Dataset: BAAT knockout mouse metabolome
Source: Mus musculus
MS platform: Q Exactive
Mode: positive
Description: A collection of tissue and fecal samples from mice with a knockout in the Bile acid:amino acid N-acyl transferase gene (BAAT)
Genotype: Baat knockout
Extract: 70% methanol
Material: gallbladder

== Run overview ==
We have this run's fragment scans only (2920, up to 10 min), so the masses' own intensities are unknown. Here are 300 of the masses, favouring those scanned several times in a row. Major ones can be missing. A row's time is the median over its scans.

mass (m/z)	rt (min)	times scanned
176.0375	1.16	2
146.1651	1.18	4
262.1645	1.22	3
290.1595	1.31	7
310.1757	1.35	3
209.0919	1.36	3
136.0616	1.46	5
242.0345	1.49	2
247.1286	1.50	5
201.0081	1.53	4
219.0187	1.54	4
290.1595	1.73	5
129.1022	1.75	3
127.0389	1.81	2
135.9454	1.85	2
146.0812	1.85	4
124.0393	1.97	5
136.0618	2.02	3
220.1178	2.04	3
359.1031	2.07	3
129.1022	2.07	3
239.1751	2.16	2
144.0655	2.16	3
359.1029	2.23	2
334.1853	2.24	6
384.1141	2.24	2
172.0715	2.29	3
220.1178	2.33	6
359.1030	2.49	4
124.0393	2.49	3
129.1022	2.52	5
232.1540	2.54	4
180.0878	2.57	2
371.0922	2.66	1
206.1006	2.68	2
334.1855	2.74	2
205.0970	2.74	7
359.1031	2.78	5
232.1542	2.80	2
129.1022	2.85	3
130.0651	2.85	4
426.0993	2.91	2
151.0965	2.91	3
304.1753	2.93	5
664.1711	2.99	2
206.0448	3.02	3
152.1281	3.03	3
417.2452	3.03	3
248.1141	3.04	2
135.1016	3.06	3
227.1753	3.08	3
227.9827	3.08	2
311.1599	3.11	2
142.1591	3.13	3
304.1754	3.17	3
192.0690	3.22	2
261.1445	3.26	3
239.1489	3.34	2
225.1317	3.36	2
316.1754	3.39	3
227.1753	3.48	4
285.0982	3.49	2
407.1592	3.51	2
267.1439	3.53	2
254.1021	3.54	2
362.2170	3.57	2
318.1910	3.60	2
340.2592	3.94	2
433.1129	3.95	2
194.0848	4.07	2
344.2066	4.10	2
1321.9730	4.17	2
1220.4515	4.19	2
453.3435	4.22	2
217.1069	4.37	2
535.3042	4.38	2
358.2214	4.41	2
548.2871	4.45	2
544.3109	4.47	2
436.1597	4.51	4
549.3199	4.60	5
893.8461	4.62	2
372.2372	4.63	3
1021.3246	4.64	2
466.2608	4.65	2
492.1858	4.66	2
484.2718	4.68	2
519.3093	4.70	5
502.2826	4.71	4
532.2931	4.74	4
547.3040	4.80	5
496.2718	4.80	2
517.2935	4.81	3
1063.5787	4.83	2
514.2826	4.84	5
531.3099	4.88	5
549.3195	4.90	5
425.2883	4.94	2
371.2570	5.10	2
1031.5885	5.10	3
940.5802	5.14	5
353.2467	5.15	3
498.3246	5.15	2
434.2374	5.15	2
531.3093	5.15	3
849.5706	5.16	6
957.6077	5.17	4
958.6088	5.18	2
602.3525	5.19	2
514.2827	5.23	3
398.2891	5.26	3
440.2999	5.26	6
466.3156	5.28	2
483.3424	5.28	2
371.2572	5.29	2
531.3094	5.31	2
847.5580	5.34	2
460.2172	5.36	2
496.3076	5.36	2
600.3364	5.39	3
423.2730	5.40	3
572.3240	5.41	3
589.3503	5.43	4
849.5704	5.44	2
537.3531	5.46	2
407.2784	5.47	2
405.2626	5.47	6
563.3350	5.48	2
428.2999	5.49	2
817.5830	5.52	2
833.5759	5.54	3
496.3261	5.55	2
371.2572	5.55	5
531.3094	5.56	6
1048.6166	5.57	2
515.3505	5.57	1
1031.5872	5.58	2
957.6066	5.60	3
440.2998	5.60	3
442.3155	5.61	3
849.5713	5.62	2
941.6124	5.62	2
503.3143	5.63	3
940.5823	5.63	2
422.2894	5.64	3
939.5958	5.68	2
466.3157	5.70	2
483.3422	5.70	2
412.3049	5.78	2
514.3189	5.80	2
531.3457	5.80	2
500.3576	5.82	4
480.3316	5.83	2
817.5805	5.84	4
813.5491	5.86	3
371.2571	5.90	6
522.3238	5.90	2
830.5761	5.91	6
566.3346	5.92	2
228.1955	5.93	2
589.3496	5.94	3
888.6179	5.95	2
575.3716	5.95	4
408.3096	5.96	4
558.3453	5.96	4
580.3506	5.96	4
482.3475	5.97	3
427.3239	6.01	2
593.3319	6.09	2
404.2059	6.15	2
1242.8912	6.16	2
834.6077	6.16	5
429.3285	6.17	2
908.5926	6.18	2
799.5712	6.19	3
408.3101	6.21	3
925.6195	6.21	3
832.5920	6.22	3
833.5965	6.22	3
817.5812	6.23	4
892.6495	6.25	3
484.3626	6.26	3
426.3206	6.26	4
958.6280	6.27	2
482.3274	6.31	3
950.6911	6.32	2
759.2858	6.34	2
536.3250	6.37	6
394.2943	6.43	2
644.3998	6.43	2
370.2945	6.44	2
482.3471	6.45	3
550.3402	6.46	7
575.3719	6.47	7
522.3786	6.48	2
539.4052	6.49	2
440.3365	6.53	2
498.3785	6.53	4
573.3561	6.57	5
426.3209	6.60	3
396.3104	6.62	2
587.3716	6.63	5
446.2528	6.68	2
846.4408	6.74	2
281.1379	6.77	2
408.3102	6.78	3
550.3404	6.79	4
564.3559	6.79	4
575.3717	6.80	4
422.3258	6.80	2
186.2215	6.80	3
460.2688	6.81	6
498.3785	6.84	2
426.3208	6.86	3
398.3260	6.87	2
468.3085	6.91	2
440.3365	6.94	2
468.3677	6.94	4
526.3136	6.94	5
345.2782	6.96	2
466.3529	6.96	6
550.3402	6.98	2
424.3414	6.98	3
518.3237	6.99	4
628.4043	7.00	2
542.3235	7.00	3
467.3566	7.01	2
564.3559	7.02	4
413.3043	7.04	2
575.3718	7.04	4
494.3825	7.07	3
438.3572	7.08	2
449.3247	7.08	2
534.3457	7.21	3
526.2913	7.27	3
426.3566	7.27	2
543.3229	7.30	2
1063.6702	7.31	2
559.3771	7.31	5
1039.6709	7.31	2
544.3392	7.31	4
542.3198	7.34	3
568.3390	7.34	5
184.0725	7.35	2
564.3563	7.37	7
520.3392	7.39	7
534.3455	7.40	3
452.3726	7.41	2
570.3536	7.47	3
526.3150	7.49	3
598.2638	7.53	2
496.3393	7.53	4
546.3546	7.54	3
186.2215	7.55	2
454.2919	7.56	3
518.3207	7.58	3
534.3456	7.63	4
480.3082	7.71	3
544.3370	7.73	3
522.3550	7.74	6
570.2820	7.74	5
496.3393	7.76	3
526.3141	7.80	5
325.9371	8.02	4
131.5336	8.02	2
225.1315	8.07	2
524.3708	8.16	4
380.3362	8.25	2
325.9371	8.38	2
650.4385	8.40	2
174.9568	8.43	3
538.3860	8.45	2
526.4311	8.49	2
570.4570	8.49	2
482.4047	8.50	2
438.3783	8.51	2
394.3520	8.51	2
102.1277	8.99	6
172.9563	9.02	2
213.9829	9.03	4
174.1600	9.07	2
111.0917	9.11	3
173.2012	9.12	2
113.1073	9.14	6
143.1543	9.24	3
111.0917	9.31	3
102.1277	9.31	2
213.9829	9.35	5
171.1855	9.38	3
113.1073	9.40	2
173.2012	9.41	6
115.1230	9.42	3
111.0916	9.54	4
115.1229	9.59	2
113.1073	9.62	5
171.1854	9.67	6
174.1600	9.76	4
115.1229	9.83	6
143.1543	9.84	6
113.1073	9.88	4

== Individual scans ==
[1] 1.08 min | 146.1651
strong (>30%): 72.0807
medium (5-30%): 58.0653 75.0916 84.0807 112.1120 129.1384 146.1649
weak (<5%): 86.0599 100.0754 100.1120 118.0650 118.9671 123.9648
[M+H]+ of spermidine (C7H19N3); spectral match. NCCCCNCCCN.
Peak assignments: 58.0653 = C3H8N+ loss of C4H12N2; 72.0807 = C4H10N+ (*CCCCN); 75.0916 = C3H11N2+ loss of C4H9N; 129.1384 = C7H17N2+ loss of NH3; 146.1649 = precursor

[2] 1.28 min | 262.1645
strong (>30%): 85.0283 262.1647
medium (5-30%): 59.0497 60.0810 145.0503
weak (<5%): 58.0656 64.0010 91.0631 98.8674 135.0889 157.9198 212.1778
Fragments are those of a acylcarnitine. Mass fits CAR 5:0;O, C12H23NO5, as [M+H]+.
Peak assignments: 59.0497 = C3H7O+; 60.0810 = C3H10N+; 85.0283 = C4H5O2+; 145.0503 = C6H9O4+; 262.1647 = precursor

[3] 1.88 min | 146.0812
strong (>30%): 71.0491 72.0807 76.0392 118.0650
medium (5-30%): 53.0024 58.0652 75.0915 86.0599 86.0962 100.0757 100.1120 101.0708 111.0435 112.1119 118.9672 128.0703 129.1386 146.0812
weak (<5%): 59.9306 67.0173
Tentatively N-Isobutyrylglycine, CC(C)C(=O)NCC(=O)O (C6H11NO3, [M+H]+). Confidence 0.66. Class: Carboxylic acids and derivatives.
Possible structures for C6H11NO3 [M+H]+ (probability): N-Isobutyrylglycine, CC(C)C(=O)NCC(=O)O (0.66); N-butyrylglycine, CCCC(=O)NCC(=O)O (0.07); not listed (0.27)
Peak assignments: 53.0024 = C3HO+; 58.0652 = C3H8N+ loss of C3H4O3; 67.0173 = C4H3O+; 71.0491 = C4H7O+ loss of C2H5NO2; 72.0807 = C4H10N+ loss of C2H2O3; 76.0392 = C2H6NO2+ loss of C4H6O; 86.0599 = C4H8NO+ loss of C2H4O2; 100.0757 = C5H10NO+ loss of CH2O2; 111.0435 = C6H7O2+ loss of H2O + NH3; 128.0703 = C6H10NO2+ loss of H2O; 146.0812 = precursor

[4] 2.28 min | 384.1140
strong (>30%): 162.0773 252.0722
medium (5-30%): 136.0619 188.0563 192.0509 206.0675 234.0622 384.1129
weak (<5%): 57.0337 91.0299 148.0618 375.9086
Putatively S-N6-succinyladenosine (C14H17N5O8, [M+H]+): O=C(O)CC(Nc1ncnc2c1ncn2C1OC(CO)C(O)C1O)C(=O)O.
Peak assignments: 136.0619 = C5H6N5+ protonated adenine; 148.0618 = C6H6N5+; 162.0773 = C7H8N5+; 188.0563 = C8H6N5O+; 206.0675 = C8H8N5O2+; 234.0622 = C9H8N5O3+; 252.0722 = C9H10N5O4+ (*n1cnc2c(NC(CC(=O)O)C(=O)O)ncnc21); 384.1129 = precursor

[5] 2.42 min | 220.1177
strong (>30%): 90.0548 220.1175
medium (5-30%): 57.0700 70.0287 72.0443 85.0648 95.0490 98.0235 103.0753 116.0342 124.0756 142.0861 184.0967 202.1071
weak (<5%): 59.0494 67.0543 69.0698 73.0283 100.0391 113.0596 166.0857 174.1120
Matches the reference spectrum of pantothenic acid. Formula C9H17NO5, ion [M+H]+, structure CC(C)(CO)C(O)C(=O)NCCC(=O)O.
Peak assignments: 57.0700 = C4H9+; 59.0494 = C3H7O+; 67.0543 = C5H7+; 69.0698 = C5H9+; 70.0287 = C3H4NO+; 72.0443 = C3H6NO+; 73.0283 = C3H5O2+; 85.0648 = C5H9O+; 90.0548 = C3H8NO2+; 95.0490 = C6H7O+; 98.0235 = C4H4NO2+; 100.0391 = C4H6NO2+; 103.0753 = C5H11O2+ (*C(O)C(C)(C)CO); 113.0596 = C6H9O2+; 116.0342 = C4H6NO3+ (*C(=O)NCCC(=O)O); 124.0756 = C7H10NO+; 142.0861 = C7H12NO2+ loss of C2H6O3; 166.0857 = C9H12NO2+ loss of 3 H2O; 174.1120 = C8H16NO3+ loss of CH2O2; 184.0967 = C9H14NO3+ loss of 2 H2O; 202.1071 = C9H16NO4+ loss of H2O; 220.1175 = precursor

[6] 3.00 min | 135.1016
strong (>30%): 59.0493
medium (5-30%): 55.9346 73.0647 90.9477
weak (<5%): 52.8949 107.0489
[M+H]+ of C6H14O3, probably Diglyme, COCCOCCOC. Confidence 0.73. Class: Organooxygen compounds.
Possible structures for C6H14O3 [M+H]+ (probability): Diglyme, COCCOCCOC (0.73); not listed (0.27)
Peak assignments: 59.0493 = C3H7O+ loss of C3H8O2; 73.0647 = C4H9O+ loss of C2H6O2

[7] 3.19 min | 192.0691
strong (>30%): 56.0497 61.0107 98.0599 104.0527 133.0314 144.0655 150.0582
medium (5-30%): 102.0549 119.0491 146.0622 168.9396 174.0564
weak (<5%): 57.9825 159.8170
Neutral formula C7H13NO3S ([M+H]+); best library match N-acetyl-dl-methionine, SMILES CSCCC(NC(C)=O)C(=O)O. Ambiguous: CCCC(=O)NC(CS)C(=O)O fits too. Belongs to Carboxylic acids and derivatives.
Peak assignments: 56.0497 = C3H6N+; 61.0107 = C2H5S+; 98.0599 = C5H8NO+ loss of C2H6O2S; 102.0549 = C4H8NO2+ loss of C3H6OS; 104.0527 = C4H10NS+ loss of C3H4O3; 133.0314 = C5H9O2S+ loss of C2H5NO; 144.0655 = C6H10NO3+ loss of CH4S; 150.0582 = C5H12NO2S+ loss of C2H2O

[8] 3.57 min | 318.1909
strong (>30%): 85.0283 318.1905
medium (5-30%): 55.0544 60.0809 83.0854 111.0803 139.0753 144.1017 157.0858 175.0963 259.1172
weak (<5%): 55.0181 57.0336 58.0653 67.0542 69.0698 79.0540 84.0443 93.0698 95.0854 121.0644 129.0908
A weak lead: CAR 8:1;O2, C15H27NO6, [M+H]+. Confidence 0.69.
Peak assignments: 55.0544 = C4H7+; 60.0809 = C3H10N+; 69.0698 = C5H9+; 83.0854 = C6H11+; 85.0283 = C4H5O2+; 111.0803 = C7H11O+; 139.0753 = C8H11O2+; 144.1017 = C7H14NO2+; 157.0858 = C8H13O3+; 175.0963 = C8H15O4+; 259.1172 = C12H19O6+ loss of C3H9N; 318.1905 = precursor

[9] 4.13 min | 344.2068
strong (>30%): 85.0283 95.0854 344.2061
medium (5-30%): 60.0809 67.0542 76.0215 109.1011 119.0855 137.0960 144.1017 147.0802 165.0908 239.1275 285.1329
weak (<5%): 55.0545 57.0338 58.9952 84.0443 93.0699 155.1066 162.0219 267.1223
Fragments are those of a acylcarnitine. Mass fits CAR 10:2;O2, C17H29NO6, as [M+H]+. The places of the oxygens and of any double bond are not determined.
Peak assignments: 60.0809 = C3H10N+; 67.0542 = C5H7+; 85.0283 = C4H5O2+; 93.0699 = C7H9+; 95.0854 = C7H11+; 109.1011 = C8H13+; 119.0855 = C9H11+; 137.0960 = C9H13O+; 144.1017 = C7H14NO2+; 147.0802 = C10H11O+; 165.0908 = C10H13O2+; 239.1275 = C13H19O4+; 285.1329 = C14H21O6+ loss of C3H9N; 344.2061 = precursor

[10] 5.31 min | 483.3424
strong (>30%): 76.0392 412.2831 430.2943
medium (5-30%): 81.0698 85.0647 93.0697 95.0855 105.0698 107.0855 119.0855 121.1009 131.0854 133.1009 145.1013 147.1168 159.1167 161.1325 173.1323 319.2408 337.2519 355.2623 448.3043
Likely glycohyocholic acid, CC(CCC(=O)NCC(=O)O)C1CCC2C3C(O)C(O)C4CC(O)CCC4(C)C3CCC12C or a close isomer (C26H43NO6, [M+NH4]+). Confidence 0.80. Class: Steroids and steroid derivatives.
Possible structures for C26H43NO6 [M+NH4]+ (probability): glycohyocholic acid, CC(CCC(=O)NCC(=O)O)C1CCC2C3C(O)C(O)C4CC(O)CCC4(C)C3CCC12C (0.43); CC(CCC(=O)NCC(=O)O)C1CCC2C3(O)CCC4CC(O)CCC4(C)C3CC(O)C12C (0.06); CC(CCC(=O)NCC(=O)O)C1CCC2C3CC(O)C4(O)CC(O)CCC4(C)C3CCC12C (0.05); not listed (0.46)
Peak assignments: 76.0392 = C2H6NO2+; 81.0698 = C6H9+; 85.0647 = C5H9O+; 93.0697 = C7H9+; 95.0855 = C7H11+; 105.0698 = C8H9+; 107.0855 = C8H11+; 119.0855 = C9H11+; 121.1009 = C9H13+; 131.0854 = C10H11+; 133.1009 = C10H13+; 145.1013 = C11H13+; 147.1168 = C11H15+; 159.1167 = C12H15+; 161.1325 = C12H17+; 173.1323 = C13H17+; 319.2408 = C24H31+; 337.2519 = C24H33O+; 355.2623 = C24H35O2+; 412.2831 = C26H38NO3+; 430.2943 = C26H40NO4+ loss of 2 H2O + NH3; 448.3043 = C26H42NO5+ loss of H2O + NH3

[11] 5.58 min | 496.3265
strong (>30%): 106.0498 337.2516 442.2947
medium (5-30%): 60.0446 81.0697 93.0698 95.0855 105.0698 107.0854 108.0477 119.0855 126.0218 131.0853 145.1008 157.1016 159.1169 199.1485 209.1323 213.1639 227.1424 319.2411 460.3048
[M+H]+ of C27H45NO7. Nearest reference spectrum Ser-CA, C12CCC(C(C)CCC(=O)NC(CO)C(=O)O)C1(C)C(O)CC1C2C(O)CC2CC(O)CCC21C; the fit is partial, so an isomer is as likely. Class: Steroids and steroid derivatives.
Peak assignments: 81.0697 = C6H9+; 95.0855 = C7H11+; 105.0698 = C8H9+; 106.0498 = C3H8NO3+; 107.0854 = C8H11+; 119.0855 = C9H11+; 131.0853 = C10H11+; 145.1008 = C11H13+; 157.1016 = C12H13+; 159.1169 = C12H15+; 199.1485 = C15H19+; 209.1323 = C16H17+; 213.1639 = C16H21+; 227.1424 = C16H19O+; 319.2411 = C24H31+; 337.2516 = C24H33O+; 442.2947 = C27H40NO4+ loss of 3 H2O; 460.3048 = C27H42NO5+ loss of 2 H2O

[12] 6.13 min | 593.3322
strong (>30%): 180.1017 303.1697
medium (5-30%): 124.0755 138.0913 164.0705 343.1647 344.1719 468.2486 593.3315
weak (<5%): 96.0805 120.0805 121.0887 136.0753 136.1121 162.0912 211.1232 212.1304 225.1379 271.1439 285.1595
[M+H]+ of C33H44N4O6, probably Urobilinogen, CCC1=C(C)C(Cc2[nH]c(Cc3[nH]c(CC4NC(=O)C(C)=C4CC)c(C)c3CCC(=O)O)c(CCC(=O)O)c2C)NC1=O. Confidence 0.71. Class: Tetrapyrroles and derivatives.
Possible structures for C33H44N4O6 [M+H]+ (probability): Urobilinogen, CCC1=C(C)C(Cc2[nH]c(Cc3[nH]c(CC4NC(=O)C(C)=C4CC)c(C)c3CCC(=O)O)c(CCC(=O)O)c2C)NC1=O (0.71); CCC1=C(C)C(Cc2[nH]c(Cc3[nH]c(CC4NC(=O)C(CC)=C4C)c(C)c3CCC(=O)O)c(CCC(=O)O)c2C)NC1=O (0.06); not listed (0.23)
Peak assignments: 120.0805 = C8H10N+; 124.0755 = C7H10NO+; 136.0753 = C8H10NO+; 138.0913 = C8H12NO+; 164.0705 = C9H10NO2+; 180.1017 = C10H14NO2+; 303.1697 = C17H23N2O3+; 343.1647 = C19H23N2O4+; 344.1719 = C19H24N2O4+•; 468.2486 = C26H34N3O5+; 593.3315 = precursor

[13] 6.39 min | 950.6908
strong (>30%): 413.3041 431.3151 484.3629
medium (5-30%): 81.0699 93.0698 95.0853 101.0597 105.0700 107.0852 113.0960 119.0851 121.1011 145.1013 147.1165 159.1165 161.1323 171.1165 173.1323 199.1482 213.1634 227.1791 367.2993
Likely CC(CCCC(CO)C(=O)O)C1CCC2C3C(O)CC4CC(O)CCC4(C)C3CC(O)C12C or a close isomer (C27H46O6, [2M+NH4]+). Confidence 0.72. Class: Steroids and steroid derivatives. This ion alone may not settle the call.
Peak assignments: 81.0699 = C6H9+; 93.0698 = C7H9+; 95.0853 = C7H11+; 101.0597 = C5H9O2+; 105.0700 = C8H9+; 107.0852 = C8H11+; 113.0960 = C7H13O+; 119.0851 = C9H11+; 121.1011 = C9H13+; 145.1013 = C11H13+; 147.1165 = C11H15+; 159.1165 = C12H15+; 161.1323 = C12H17+; 171.1165 = C13H15+; 173.1323 = C13H17+; 199.1482 = C15H19+; 213.1634 = C16H21+; 227.1791 = C17H23+; 367.2993 = C26H39O+; 413.3041 = C27H41O3+; 431.3151 = C27H43O4+; 484.3629 = C27H50NO6+

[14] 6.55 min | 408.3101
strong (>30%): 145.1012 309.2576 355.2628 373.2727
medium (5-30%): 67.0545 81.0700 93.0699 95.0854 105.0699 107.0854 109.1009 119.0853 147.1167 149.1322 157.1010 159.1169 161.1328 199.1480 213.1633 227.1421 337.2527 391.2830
Level 2: 12-Ketolithocholic acid | C24H38O4 | [M+NH4]+ | CC(CCC(=O)O)C1CCC2C3CCC4CC(O)CCC4(C)C3CC(=O)C12C.
Peak assignments: 67.0545 = C5H7+; 81.0700 = C6H9+; 93.0699 = C7H9+; 95.0854 = C7H11+; 105.0699 = C8H9+; 107.0854 = C8H11+; 109.1009 = C8H13+; 119.0853 = C9H11+; 145.1012 = C11H13+; 147.1167 = C11H15+; 149.1322 = C11H17+; 157.1010 = C12H13+; 159.1169 = C12H15+; 161.1328 = C12H17+; 199.1480 = C15H19+; 213.1633 = C16H21+; 309.2576 = C23H33+; 337.2527 = C24H33O+; 355.2628 = C24H35O2+ loss of 2 H2O + NH3; 373.2727 = C24H37O3+ loss of H2O + NH3; 391.2830 = C24H39O4+ loss of NH3

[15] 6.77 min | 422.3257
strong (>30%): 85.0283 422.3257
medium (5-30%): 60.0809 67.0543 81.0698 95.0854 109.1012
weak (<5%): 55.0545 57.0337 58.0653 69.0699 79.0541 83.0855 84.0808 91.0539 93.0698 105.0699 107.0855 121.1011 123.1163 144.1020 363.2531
Level 3: CAR 18:3 | C25H43NO4 | [M+H]+.
Peak assignments: 55.0545 = C4H7+; 57.0337 = C3H5O+; 60.0809 = C3H10N+; 67.0543 = C5H7+; 79.0541 = C6H7+; 81.0698 = C6H9+; 85.0283 = C4H5O2+; 95.0854 = C7H11+; 109.1012 = C8H13+; 422.3257 = precursor

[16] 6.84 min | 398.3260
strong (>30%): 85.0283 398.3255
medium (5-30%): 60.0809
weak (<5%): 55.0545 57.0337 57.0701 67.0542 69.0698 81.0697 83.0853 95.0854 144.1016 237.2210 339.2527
[M+H]+ of CAR 16:1, C23H43NO4 (rule-based lipid annotation). The chain is known only by its carbons and double bonds.
Peak assignments: 60.0809 = C3H10N+; 85.0283 = C4H5O2+; 398.3255 = precursor

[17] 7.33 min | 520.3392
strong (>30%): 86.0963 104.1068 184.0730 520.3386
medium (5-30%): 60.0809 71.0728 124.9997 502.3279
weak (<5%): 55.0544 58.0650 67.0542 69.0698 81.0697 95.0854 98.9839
Lipid: LPC 18:2 (C26H50NO7P, [M+H]+).
Peak assignments: 60.0809 = C3H10N+; 86.0963 = C5H12N+; 104.1068 = C5H14NO+; 124.9997 = C2H6O4P+; 184.0730 = C5H15NO4P+; 502.3279 = C26H49NO6P+ loss of H2O; 520.3386 = precursor

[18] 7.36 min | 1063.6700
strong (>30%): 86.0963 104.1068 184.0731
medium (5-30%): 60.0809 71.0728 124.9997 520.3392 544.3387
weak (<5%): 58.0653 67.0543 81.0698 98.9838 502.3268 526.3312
A weak lead: LPC 19:3, C27H50NO7P, [2M+H]+. This ion alone may not settle the call. Confidence 0.62.
Peak assignments: 60.0809 = C3H10N+; 86.0963 = C5H12N+; 104.1068 = C5H14NO+; 124.9997 = C2H6O4P+; 184.0731 = C5H15NO4P+

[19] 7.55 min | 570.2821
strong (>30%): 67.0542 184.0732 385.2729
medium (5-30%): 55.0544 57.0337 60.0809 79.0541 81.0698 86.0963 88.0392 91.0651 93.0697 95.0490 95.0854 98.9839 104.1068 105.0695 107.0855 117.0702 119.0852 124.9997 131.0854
A weak lead: LPS 22:6, C28H44NO9P, [M+H]+. Confidence 0.67.
Peak assignments: 55.0544 = C4H7+; 57.0337 = C3H5O+; 60.0809 = C3H10N+; 67.0542 = C5H7+; 79.0541 = C6H7+; 81.0698 = C6H9+; 86.0963 = C5H12N+; 88.0392 = C3H6NO2+; 93.0697 = C7H9+; 95.0490 = C6H7O+; 95.0854 = C7H11+; 98.9839 = H4O4P+; 104.1068 = C5H14NO+; 105.0695 = C8H9+; 107.0855 = C8H11+; 117.0702 = C9H9+; 119.0852 = C9H11+; 124.9997 = C2H6O4P+; 131.0854 = C10H11+; 184.0732 = C5H15NO4P+; 385.2729 = C25H37O3+

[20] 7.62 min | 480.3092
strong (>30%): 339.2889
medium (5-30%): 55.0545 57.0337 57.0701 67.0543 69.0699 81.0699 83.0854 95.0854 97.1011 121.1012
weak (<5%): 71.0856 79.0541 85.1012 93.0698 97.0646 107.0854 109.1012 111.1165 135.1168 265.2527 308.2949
Lipid: LPE 18:1 (C23H46NO7P, [M+H]+).
Peak assignments: 55.0545 = C4H7+; 57.0337 = C3H5O+; 57.0701 = C4H9+; 67.0543 = C5H7+; 69.0699 = C5H9+; 81.0699 = C6H9+; 83.0854 = C6H11+; 93.0698 = C7H9+; 95.0854 = C7H11+; 97.1011 = C7H13+; 121.1012 = C9H13+; 339.2889 = C21H39O3+

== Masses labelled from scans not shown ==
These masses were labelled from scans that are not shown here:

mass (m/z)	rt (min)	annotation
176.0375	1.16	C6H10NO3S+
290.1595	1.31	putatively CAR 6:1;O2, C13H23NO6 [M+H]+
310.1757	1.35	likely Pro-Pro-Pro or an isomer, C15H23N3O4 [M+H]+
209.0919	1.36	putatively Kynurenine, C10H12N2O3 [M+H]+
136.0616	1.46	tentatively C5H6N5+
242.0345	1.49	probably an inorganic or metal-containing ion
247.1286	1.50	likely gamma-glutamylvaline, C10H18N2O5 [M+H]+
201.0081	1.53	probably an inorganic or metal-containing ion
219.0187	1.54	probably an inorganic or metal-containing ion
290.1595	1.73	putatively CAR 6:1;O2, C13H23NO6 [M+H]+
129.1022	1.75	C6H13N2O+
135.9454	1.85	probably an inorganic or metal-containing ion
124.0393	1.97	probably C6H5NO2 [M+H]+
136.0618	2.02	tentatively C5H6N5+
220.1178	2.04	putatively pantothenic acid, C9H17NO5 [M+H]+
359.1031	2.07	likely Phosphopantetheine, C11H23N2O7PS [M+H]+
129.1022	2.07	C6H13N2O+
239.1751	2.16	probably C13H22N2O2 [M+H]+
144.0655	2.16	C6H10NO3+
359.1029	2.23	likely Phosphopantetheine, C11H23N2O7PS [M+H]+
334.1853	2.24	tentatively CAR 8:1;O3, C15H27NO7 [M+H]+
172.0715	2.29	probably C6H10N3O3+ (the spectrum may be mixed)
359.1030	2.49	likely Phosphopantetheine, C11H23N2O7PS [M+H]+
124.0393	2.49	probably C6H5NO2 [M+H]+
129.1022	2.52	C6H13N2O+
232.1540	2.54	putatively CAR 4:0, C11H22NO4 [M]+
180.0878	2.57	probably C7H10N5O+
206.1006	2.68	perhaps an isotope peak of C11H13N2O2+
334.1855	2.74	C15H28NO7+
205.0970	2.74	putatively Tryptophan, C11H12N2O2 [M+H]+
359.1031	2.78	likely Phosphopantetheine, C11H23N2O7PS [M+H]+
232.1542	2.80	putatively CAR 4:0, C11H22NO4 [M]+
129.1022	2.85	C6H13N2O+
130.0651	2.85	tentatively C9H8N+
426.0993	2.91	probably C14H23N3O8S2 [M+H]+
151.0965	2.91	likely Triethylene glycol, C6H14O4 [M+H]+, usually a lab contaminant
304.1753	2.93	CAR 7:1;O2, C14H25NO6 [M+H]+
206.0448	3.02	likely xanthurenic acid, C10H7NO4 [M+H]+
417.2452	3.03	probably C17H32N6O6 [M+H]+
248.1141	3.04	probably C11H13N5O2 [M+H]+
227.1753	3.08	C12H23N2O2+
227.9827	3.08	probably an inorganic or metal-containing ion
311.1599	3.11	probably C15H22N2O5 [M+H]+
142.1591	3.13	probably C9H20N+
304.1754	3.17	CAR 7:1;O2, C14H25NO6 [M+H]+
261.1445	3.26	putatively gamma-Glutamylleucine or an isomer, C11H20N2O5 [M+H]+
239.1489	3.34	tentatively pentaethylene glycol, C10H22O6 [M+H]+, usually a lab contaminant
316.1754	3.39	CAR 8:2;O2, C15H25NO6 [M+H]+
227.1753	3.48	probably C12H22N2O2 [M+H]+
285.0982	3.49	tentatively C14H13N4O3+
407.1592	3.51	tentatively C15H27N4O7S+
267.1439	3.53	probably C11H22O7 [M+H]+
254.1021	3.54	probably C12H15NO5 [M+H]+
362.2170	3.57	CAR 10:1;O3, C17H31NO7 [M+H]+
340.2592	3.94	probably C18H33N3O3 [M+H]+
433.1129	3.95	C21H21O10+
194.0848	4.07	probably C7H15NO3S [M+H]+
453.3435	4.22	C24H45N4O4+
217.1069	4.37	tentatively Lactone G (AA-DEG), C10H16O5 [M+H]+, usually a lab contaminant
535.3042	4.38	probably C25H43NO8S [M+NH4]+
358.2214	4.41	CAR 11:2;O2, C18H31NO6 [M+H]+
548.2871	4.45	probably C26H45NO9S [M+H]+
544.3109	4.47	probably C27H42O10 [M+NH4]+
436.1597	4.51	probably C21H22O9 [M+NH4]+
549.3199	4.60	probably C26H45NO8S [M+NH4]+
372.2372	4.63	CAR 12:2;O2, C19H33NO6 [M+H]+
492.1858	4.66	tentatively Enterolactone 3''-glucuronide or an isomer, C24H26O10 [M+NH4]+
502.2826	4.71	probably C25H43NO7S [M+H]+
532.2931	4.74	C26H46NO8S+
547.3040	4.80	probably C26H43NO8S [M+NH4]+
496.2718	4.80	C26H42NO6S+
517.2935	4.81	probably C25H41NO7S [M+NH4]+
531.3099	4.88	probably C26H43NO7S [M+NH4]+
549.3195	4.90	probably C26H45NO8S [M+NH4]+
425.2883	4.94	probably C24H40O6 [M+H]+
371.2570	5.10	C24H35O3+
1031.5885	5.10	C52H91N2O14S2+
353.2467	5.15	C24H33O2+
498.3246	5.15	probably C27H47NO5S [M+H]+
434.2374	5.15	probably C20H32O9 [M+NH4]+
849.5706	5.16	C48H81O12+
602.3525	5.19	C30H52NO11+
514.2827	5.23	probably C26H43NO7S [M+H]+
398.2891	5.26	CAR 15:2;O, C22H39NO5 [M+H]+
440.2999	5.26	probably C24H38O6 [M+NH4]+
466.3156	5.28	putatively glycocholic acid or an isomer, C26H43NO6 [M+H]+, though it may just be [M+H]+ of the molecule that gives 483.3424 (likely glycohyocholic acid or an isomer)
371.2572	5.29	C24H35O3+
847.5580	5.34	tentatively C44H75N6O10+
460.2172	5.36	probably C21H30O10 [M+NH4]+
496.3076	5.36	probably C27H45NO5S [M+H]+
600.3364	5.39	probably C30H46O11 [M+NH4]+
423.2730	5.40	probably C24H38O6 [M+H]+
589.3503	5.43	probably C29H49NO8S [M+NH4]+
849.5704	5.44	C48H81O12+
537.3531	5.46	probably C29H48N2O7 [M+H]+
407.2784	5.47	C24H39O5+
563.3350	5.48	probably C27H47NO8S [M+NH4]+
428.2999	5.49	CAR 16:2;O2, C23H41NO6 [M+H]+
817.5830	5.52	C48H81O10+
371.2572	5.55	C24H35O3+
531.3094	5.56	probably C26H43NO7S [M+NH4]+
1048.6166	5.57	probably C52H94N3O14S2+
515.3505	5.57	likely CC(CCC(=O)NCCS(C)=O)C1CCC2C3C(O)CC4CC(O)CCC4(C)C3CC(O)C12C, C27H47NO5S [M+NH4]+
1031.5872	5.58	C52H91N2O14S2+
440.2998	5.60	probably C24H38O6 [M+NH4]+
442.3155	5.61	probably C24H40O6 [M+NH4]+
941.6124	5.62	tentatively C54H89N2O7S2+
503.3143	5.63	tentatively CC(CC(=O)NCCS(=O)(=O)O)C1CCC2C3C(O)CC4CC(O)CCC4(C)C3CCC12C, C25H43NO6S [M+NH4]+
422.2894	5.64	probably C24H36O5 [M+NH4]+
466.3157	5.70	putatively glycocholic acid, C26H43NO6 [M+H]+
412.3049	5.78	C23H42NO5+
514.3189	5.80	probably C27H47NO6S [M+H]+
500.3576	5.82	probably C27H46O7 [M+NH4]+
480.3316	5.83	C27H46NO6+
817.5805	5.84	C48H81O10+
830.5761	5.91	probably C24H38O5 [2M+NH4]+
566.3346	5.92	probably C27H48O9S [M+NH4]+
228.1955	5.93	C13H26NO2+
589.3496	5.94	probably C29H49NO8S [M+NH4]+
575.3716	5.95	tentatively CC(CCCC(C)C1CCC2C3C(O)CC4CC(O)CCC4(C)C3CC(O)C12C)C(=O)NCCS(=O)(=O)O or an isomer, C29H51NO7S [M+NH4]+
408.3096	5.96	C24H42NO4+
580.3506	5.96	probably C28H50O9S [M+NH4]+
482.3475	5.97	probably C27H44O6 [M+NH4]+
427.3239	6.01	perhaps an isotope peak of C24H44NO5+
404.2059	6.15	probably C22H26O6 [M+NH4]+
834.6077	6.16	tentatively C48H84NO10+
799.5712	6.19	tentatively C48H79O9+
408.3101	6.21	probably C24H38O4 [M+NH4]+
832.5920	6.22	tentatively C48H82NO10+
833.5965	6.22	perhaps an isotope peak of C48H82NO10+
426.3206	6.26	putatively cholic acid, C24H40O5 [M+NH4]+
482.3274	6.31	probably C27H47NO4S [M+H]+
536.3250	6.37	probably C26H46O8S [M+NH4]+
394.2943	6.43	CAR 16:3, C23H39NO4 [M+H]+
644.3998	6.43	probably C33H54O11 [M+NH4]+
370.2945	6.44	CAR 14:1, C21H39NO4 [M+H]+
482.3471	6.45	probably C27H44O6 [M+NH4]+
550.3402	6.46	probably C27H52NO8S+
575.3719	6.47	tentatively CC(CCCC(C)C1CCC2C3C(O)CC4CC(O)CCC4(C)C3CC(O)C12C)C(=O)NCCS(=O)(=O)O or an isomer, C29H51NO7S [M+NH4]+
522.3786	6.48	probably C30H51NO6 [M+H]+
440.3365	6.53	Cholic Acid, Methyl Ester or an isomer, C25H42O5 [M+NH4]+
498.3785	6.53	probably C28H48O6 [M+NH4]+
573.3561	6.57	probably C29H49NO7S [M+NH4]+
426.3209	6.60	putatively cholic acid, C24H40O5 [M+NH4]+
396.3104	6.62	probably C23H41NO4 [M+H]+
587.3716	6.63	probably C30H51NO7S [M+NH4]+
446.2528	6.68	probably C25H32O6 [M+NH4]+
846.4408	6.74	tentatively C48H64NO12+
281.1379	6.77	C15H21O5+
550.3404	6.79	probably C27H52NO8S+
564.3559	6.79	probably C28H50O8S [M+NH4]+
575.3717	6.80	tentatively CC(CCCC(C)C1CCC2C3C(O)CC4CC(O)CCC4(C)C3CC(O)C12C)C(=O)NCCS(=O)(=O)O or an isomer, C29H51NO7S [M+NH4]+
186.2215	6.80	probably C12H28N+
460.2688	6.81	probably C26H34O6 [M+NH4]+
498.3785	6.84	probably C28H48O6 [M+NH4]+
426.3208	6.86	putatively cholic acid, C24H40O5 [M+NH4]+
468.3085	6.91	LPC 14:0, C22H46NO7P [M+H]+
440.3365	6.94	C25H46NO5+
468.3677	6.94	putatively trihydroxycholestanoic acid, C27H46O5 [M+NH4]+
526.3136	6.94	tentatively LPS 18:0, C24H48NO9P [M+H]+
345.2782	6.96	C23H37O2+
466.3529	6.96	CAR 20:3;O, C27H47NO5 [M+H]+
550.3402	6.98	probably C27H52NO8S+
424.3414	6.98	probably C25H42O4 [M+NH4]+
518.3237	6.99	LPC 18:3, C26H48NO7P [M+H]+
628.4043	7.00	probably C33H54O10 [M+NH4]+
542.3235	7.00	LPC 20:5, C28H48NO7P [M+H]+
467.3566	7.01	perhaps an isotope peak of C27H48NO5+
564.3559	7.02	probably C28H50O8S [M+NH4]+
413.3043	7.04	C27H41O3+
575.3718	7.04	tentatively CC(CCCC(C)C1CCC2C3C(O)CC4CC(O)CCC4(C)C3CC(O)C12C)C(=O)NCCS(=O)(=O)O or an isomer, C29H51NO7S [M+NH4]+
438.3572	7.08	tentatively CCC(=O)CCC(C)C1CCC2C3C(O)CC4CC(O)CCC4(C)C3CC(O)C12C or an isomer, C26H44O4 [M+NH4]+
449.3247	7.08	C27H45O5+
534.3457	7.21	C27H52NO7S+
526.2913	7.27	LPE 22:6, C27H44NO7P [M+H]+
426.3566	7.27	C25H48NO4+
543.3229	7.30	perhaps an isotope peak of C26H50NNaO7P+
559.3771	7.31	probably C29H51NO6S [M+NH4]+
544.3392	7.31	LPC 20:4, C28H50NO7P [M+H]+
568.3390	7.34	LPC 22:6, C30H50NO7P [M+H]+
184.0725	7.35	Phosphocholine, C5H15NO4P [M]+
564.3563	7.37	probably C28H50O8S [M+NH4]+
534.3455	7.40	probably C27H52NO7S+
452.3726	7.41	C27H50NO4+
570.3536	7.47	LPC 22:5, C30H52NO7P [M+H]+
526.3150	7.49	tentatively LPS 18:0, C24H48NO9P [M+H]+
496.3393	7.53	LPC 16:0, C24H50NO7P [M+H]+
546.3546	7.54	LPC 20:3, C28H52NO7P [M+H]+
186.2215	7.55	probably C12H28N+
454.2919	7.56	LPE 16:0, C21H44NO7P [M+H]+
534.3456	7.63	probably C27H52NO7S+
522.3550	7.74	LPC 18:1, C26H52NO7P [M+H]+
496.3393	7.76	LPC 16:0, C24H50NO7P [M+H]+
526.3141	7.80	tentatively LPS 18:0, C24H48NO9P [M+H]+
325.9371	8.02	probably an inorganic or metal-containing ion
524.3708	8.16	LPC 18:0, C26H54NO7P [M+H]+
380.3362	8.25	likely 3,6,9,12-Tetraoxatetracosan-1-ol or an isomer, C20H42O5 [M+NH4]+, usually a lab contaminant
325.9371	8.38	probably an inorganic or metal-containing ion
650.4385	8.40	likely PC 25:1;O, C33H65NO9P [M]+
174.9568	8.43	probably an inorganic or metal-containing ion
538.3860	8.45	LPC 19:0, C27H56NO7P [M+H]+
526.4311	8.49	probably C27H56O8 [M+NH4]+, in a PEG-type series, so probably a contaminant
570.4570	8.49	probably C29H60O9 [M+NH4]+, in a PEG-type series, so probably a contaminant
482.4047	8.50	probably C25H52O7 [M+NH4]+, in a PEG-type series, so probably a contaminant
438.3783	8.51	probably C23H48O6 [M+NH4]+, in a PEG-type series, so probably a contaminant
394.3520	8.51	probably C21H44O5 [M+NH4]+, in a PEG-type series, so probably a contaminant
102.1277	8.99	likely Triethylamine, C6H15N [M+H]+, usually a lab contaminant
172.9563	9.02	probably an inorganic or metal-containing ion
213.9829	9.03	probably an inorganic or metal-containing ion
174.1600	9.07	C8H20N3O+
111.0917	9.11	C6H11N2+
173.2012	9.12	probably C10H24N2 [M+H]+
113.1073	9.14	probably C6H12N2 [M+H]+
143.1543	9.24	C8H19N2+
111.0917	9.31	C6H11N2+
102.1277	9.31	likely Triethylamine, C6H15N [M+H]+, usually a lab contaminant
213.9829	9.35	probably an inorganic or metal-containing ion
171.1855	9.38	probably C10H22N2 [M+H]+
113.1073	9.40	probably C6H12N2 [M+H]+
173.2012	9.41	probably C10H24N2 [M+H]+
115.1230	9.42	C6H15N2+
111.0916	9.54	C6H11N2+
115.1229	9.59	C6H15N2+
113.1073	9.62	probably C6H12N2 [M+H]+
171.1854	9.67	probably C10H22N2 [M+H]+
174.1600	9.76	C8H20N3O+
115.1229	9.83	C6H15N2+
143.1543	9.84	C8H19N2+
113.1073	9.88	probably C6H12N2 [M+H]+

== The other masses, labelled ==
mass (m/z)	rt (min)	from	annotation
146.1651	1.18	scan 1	putatively spermidine, C7H19N3 [M+H]+
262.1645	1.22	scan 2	CAR 5:0;O, C12H23NO5 [M+H]+
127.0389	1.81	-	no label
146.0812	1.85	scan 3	tentatively N-Isobutyrylglycine, C6H11NO3 [M+H]+
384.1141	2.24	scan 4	putatively S-N6-succinyladenosine, C14H17N5O8 [M+H]+
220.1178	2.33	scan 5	putatively pantothenic acid, C9H17NO5 [M+H]+
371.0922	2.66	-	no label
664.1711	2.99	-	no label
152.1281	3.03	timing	probably [M+NH4]+ of the molecule that gives 135.1016 (likely Diglyme), usually a lab contaminant
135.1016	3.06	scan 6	likely Diglyme, C6H14O3 [M+H]+, usually a lab contaminant
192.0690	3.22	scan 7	putatively N-acetyl-dl-methionine or an isomer, C7H13NO3S [M+H]+
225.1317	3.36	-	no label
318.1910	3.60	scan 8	tentatively CAR 8:1;O2, C15H27NO6 [M+H]+
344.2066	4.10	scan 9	CAR 10:2;O2, C17H29NO6 [M+H]+
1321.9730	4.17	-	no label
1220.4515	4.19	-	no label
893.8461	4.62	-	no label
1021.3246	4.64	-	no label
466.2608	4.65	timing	probably [M+H-2H2O]+ of the molecule that gives 502.2826 (C25H43NO7S)
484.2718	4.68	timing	probably [M+H-H2O]+ of the molecule that gives 502.2826 (C25H43NO7S)
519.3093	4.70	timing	probably [M+NH4]+ of the molecule that gives 502.2826 (C25H43NO7S)
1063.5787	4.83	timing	probably [2M+H]+ of the molecule that gives 549.3195 (C26H45NO8S)
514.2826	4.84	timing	probably [M+H-H2O]+ of the molecule that gives 549.3195 (C26H45NO8S)
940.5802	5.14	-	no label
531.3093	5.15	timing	probably [M+NH4]+ of the molecule that gives 514.2827 (C26H43NO7S)
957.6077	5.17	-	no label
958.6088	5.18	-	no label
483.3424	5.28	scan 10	likely glycohyocholic acid or an isomer, C26H43NO6 [M+NH4]+
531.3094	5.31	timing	probably [M+NH4]+ of the molecule that gives 514.2827 (C26H43NO7S)
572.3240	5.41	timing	probably [M+H]+ of the molecule that gives 589.3503 (C29H49NO8S)
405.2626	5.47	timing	probably [M+H-H2O]+ of the molecule that gives 423.2730 (C24H38O6)
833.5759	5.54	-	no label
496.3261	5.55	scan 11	tentatively Ser-CA or an isomer, C27H45NO7 [M+H]+
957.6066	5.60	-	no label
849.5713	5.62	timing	probably [2M+H]+ of the molecule that gives 442.3155 (C24H40O6)
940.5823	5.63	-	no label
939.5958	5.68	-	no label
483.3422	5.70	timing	probably [M+NH4]+ of the molecule that gives 466.3157 (putatively glycocholic acid)
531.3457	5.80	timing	probably [M+NH4]+ of the molecule that gives 514.3189 (C27H47NO6S)
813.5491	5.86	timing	probably [2M+H]+ of the molecule that gives 830.5761 (C24H38O5)
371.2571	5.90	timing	probably [M+H-2H2O]+ of the molecule that gives 830.5761 (C24H38O5)
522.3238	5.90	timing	probably [M+H-2H2O]+ of the molecule that gives 575.3716 (C29H51NO7S)
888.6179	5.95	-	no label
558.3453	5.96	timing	probably [M+H]+ of the molecule that gives 575.3716 (C29H51NO7S)
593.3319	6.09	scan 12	likely Urobilinogen, C33H44N4O6 [M+H]+
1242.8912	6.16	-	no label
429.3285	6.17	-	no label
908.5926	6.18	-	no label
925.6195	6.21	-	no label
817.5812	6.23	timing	probably [2M+H]+ of the molecule that gives 426.3206 (putatively cholic acid)
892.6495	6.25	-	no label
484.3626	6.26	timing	probably [M+NH4]+ of the molecule that gives 950.6911 (C27H46O6)
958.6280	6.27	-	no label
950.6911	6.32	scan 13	likely CC(CCCC(CO)C(=O)O)C1CCC2C3C(O)CC4CC(O)CCC4(C)C3CC(O)C12C or an isomer, C27H46O6 [2M+NH4]+
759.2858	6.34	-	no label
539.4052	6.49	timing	probably [M+NH4]+ of the molecule that gives 522.3786 (C30H51NO6)
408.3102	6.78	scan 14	putatively 12-Ketolithocholic acid, C24H38O4 [M+NH4]+
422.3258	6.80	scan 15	CAR 18:3, C25H43NO4 [M+H]+
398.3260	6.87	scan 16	CAR 16:1, C23H43NO4 [M+H]+
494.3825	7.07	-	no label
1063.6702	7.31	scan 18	tentatively LPC 19:3, C27H50NO7P [2M+H]+
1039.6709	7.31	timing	probably [2M+H]+ of the molecule that gives 520.3392 (LPC 18:2)
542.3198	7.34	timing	probably [M+Na]+ of the molecule that gives 520.3392 (LPC 18:2)
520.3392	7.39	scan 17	LPC 18:2, C26H50NO7P [M+H]+
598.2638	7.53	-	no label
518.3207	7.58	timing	probably [M+Na]+ of the molecule that gives 496.3393 (LPC 16:0)
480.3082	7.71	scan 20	LPE 18:1, C23H46NO7P [M+H]+
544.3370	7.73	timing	probably [M+Na]+ of the molecule that gives 522.3550 (LPC 18:1)
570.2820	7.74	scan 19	tentatively LPS 22:6, C28H44NO9P [M+H]+
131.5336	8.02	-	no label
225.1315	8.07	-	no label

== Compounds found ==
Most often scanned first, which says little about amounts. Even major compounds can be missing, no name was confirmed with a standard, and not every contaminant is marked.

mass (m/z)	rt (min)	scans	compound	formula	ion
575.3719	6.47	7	tentatively CC(CCCC(C)C1CCC2C3C(O)CC4CC(O)CCC4(C)C3CC(O)C12C)C(=O)NCCS(=O)(=O)O or an isomer	C29H51NO7S	[M+NH4]+
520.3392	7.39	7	LPC 18:2	C26H50NO7P	[M+H]+
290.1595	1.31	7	putatively CAR 6:1;O2	C13H23NO6	[M+H]+
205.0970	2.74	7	putatively Tryptophan	C11H12N2O2	[M+H]+
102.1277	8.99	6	likely Triethylamine, usually a lab contaminant	C6H15N	[M+H]+
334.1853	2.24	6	tentatively CAR 8:1;O3	C15H27NO7	[M+H]+
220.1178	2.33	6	putatively pantothenic acid	C9H17NO5	[M+H]+
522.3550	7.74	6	LPC 18:1	C26H52NO7P	[M+H]+
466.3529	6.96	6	CAR 20:3;O	C27H47NO5	[M+H]+
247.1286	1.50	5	likely gamma-glutamylvaline	C10H18N2O5	[M+H]+
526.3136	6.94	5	tentatively LPS 18:0	C24H48NO9P	[M+H]+
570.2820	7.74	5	tentatively LPS 22:6	C28H44NO9P	[M+H]+
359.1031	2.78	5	likely Phosphopantetheine	C11H23N2O7PS	[M+H]+
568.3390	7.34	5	LPC 22:6	C30H50NO7P	[M+H]+
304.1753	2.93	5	CAR 7:1;O2	C14H25NO6	[M+H]+
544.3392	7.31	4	LPC 20:4	C28H50NO7P	[M+H]+
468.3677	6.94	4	putatively trihydroxycholestanoic acid	C27H46O5	[M+NH4]+
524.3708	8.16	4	LPC 18:0	C26H54NO7P	[M+H]+
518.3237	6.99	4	LPC 18:3	C26H48NO7P	[M+H]+
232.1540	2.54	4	putatively CAR 4:0	C11H22NO4	[M]+
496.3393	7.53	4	LPC 16:0	C24H50NO7P	[M+H]+
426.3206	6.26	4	putatively cholic acid	C24H40O5	[M+NH4]+
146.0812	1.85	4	tentatively N-Isobutyrylglycine	C6H11NO3	[M+H]+
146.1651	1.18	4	putatively spermidine	C7H19N3	[M+H]+
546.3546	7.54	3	LPC 20:3	C28H52NO7P	[M+H]+
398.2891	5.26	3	CAR 15:2;O	C22H39NO5	[M+H]+
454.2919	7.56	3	LPE 16:0	C21H44NO7P	[M+H]+
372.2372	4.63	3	CAR 12:2;O2	C19H33NO6	[M+H]+
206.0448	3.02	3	likely xanthurenic acid	C10H7NO4	[M+H]+
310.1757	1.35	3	likely Pro-Pro-Pro or an isomer	C15H23N3O4	[M+H]+
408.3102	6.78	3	putatively 12-Ketolithocholic acid	C24H38O4	[M+NH4]+
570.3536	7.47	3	LPC 22:5	C30H52NO7P	[M+H]+
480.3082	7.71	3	LPE 18:1	C23H46NO7P	[M+H]+
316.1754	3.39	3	CAR 8:2;O2	C15H25NO6	[M+H]+
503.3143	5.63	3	tentatively CC(CC(=O)NCCS(=O)(=O)O)C1CCC2C3C(O)CC4CC(O)CCC4(C)C3CCC12C	C25H43NO6S	[M+NH4]+
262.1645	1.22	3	CAR 5:0;O	C12H23NO5	[M+H]+
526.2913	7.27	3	LPE 22:6	C27H44NO7P	[M+H]+
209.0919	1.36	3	putatively Kynurenine	C10H12N2O3	[M+H]+
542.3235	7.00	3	LPC 20:5	C28H48NO7P	[M+H]+
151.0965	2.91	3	likely Triethylene glycol, usually a lab contaminant	C6H14O4	[M+H]+
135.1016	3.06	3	likely Diglyme, usually a lab contaminant	C6H14O3	[M+H]+
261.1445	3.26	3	putatively gamma-Glutamylleucine or an isomer	C11H20N2O5	[M+H]+
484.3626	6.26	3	likely CC(CCCC(CO)C(=O)O)C1CCC2C3C(O)CC4CC(O)CCC4(C)C3CC(O)C12C or an isomer	C27H46O6	probably [M+NH4]+
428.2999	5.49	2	CAR 16:2;O2	C23H41NO6	[M+H]+
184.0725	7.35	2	Phosphocholine	C5H15NO4P	[M]+
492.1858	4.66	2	tentatively Enterolactone 3''-glucuronide or an isomer	C24H26O10	[M+NH4]+
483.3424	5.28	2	likely glycohyocholic acid or an isomer	C26H43NO6	[M+NH4]+
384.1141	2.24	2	putatively S-N6-succinyladenosine	C14H17N5O8	[M+H]+
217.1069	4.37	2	tentatively Lactone G (AA-DEG), usually a lab contaminant	C10H16O5	[M+H]+
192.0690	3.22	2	putatively N-acetyl-dl-methionine or an isomer	C7H13NO3S	[M+H]+
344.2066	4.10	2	CAR 10:2;O2	C17H29NO6	[M+H]+
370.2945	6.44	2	CAR 14:1	C21H39NO4	[M+H]+
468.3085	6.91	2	LPC 14:0	C22H46NO7P	[M+H]+
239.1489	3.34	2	tentatively pentaethylene glycol, usually a lab contaminant	C10H22O6	[M+H]+
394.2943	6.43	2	CAR 16:3	C23H39NO4	[M+H]+
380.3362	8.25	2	likely 3,6,9,12-Tetraoxatetracosan-1-ol or an isomer, usually a lab contaminant	C20H42O5	[M+NH4]+
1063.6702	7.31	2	tentatively LPC 19:3	C27H50NO7P	[2M+H]+
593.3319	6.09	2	likely Urobilinogen	C33H44N4O6	[M+H]+
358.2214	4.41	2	CAR 11:2;O2	C18H31NO6	[M+H]+
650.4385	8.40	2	likely PC 25:1;O	C33H65NO9P	[M]+
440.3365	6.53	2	Cholic Acid, Methyl Ester or an isomer	C25H42O5	[M+NH4]+
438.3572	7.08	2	tentatively CCC(=O)CCC(C)C1CCC2C3C(O)CC4CC(O)CCC4(C)C3CC(O)C12C or an isomer	C26H44O4	[M+NH4]+
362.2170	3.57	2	CAR 10:1;O3	C17H31NO7	[M+H]+
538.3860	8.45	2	LPC 19:0	C27H56NO7P	[M+H]+
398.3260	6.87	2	CAR 16:1	C23H43NO4	[M+H]+
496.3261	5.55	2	tentatively Ser-CA or an isomer	C27H45NO7	[M+H]+
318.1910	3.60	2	tentatively CAR 8:1;O2	C15H27NO6	[M+H]+
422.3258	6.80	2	CAR 18:3	C25H43NO4	[M+H]+
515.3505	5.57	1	likely CC(CCC(=O)NCCS(C)=O)C1CCC2C3C(O)CC4CC(O)CCC4(C)C3CC(O)C12C	C27H47NO5S	[M+NH4]+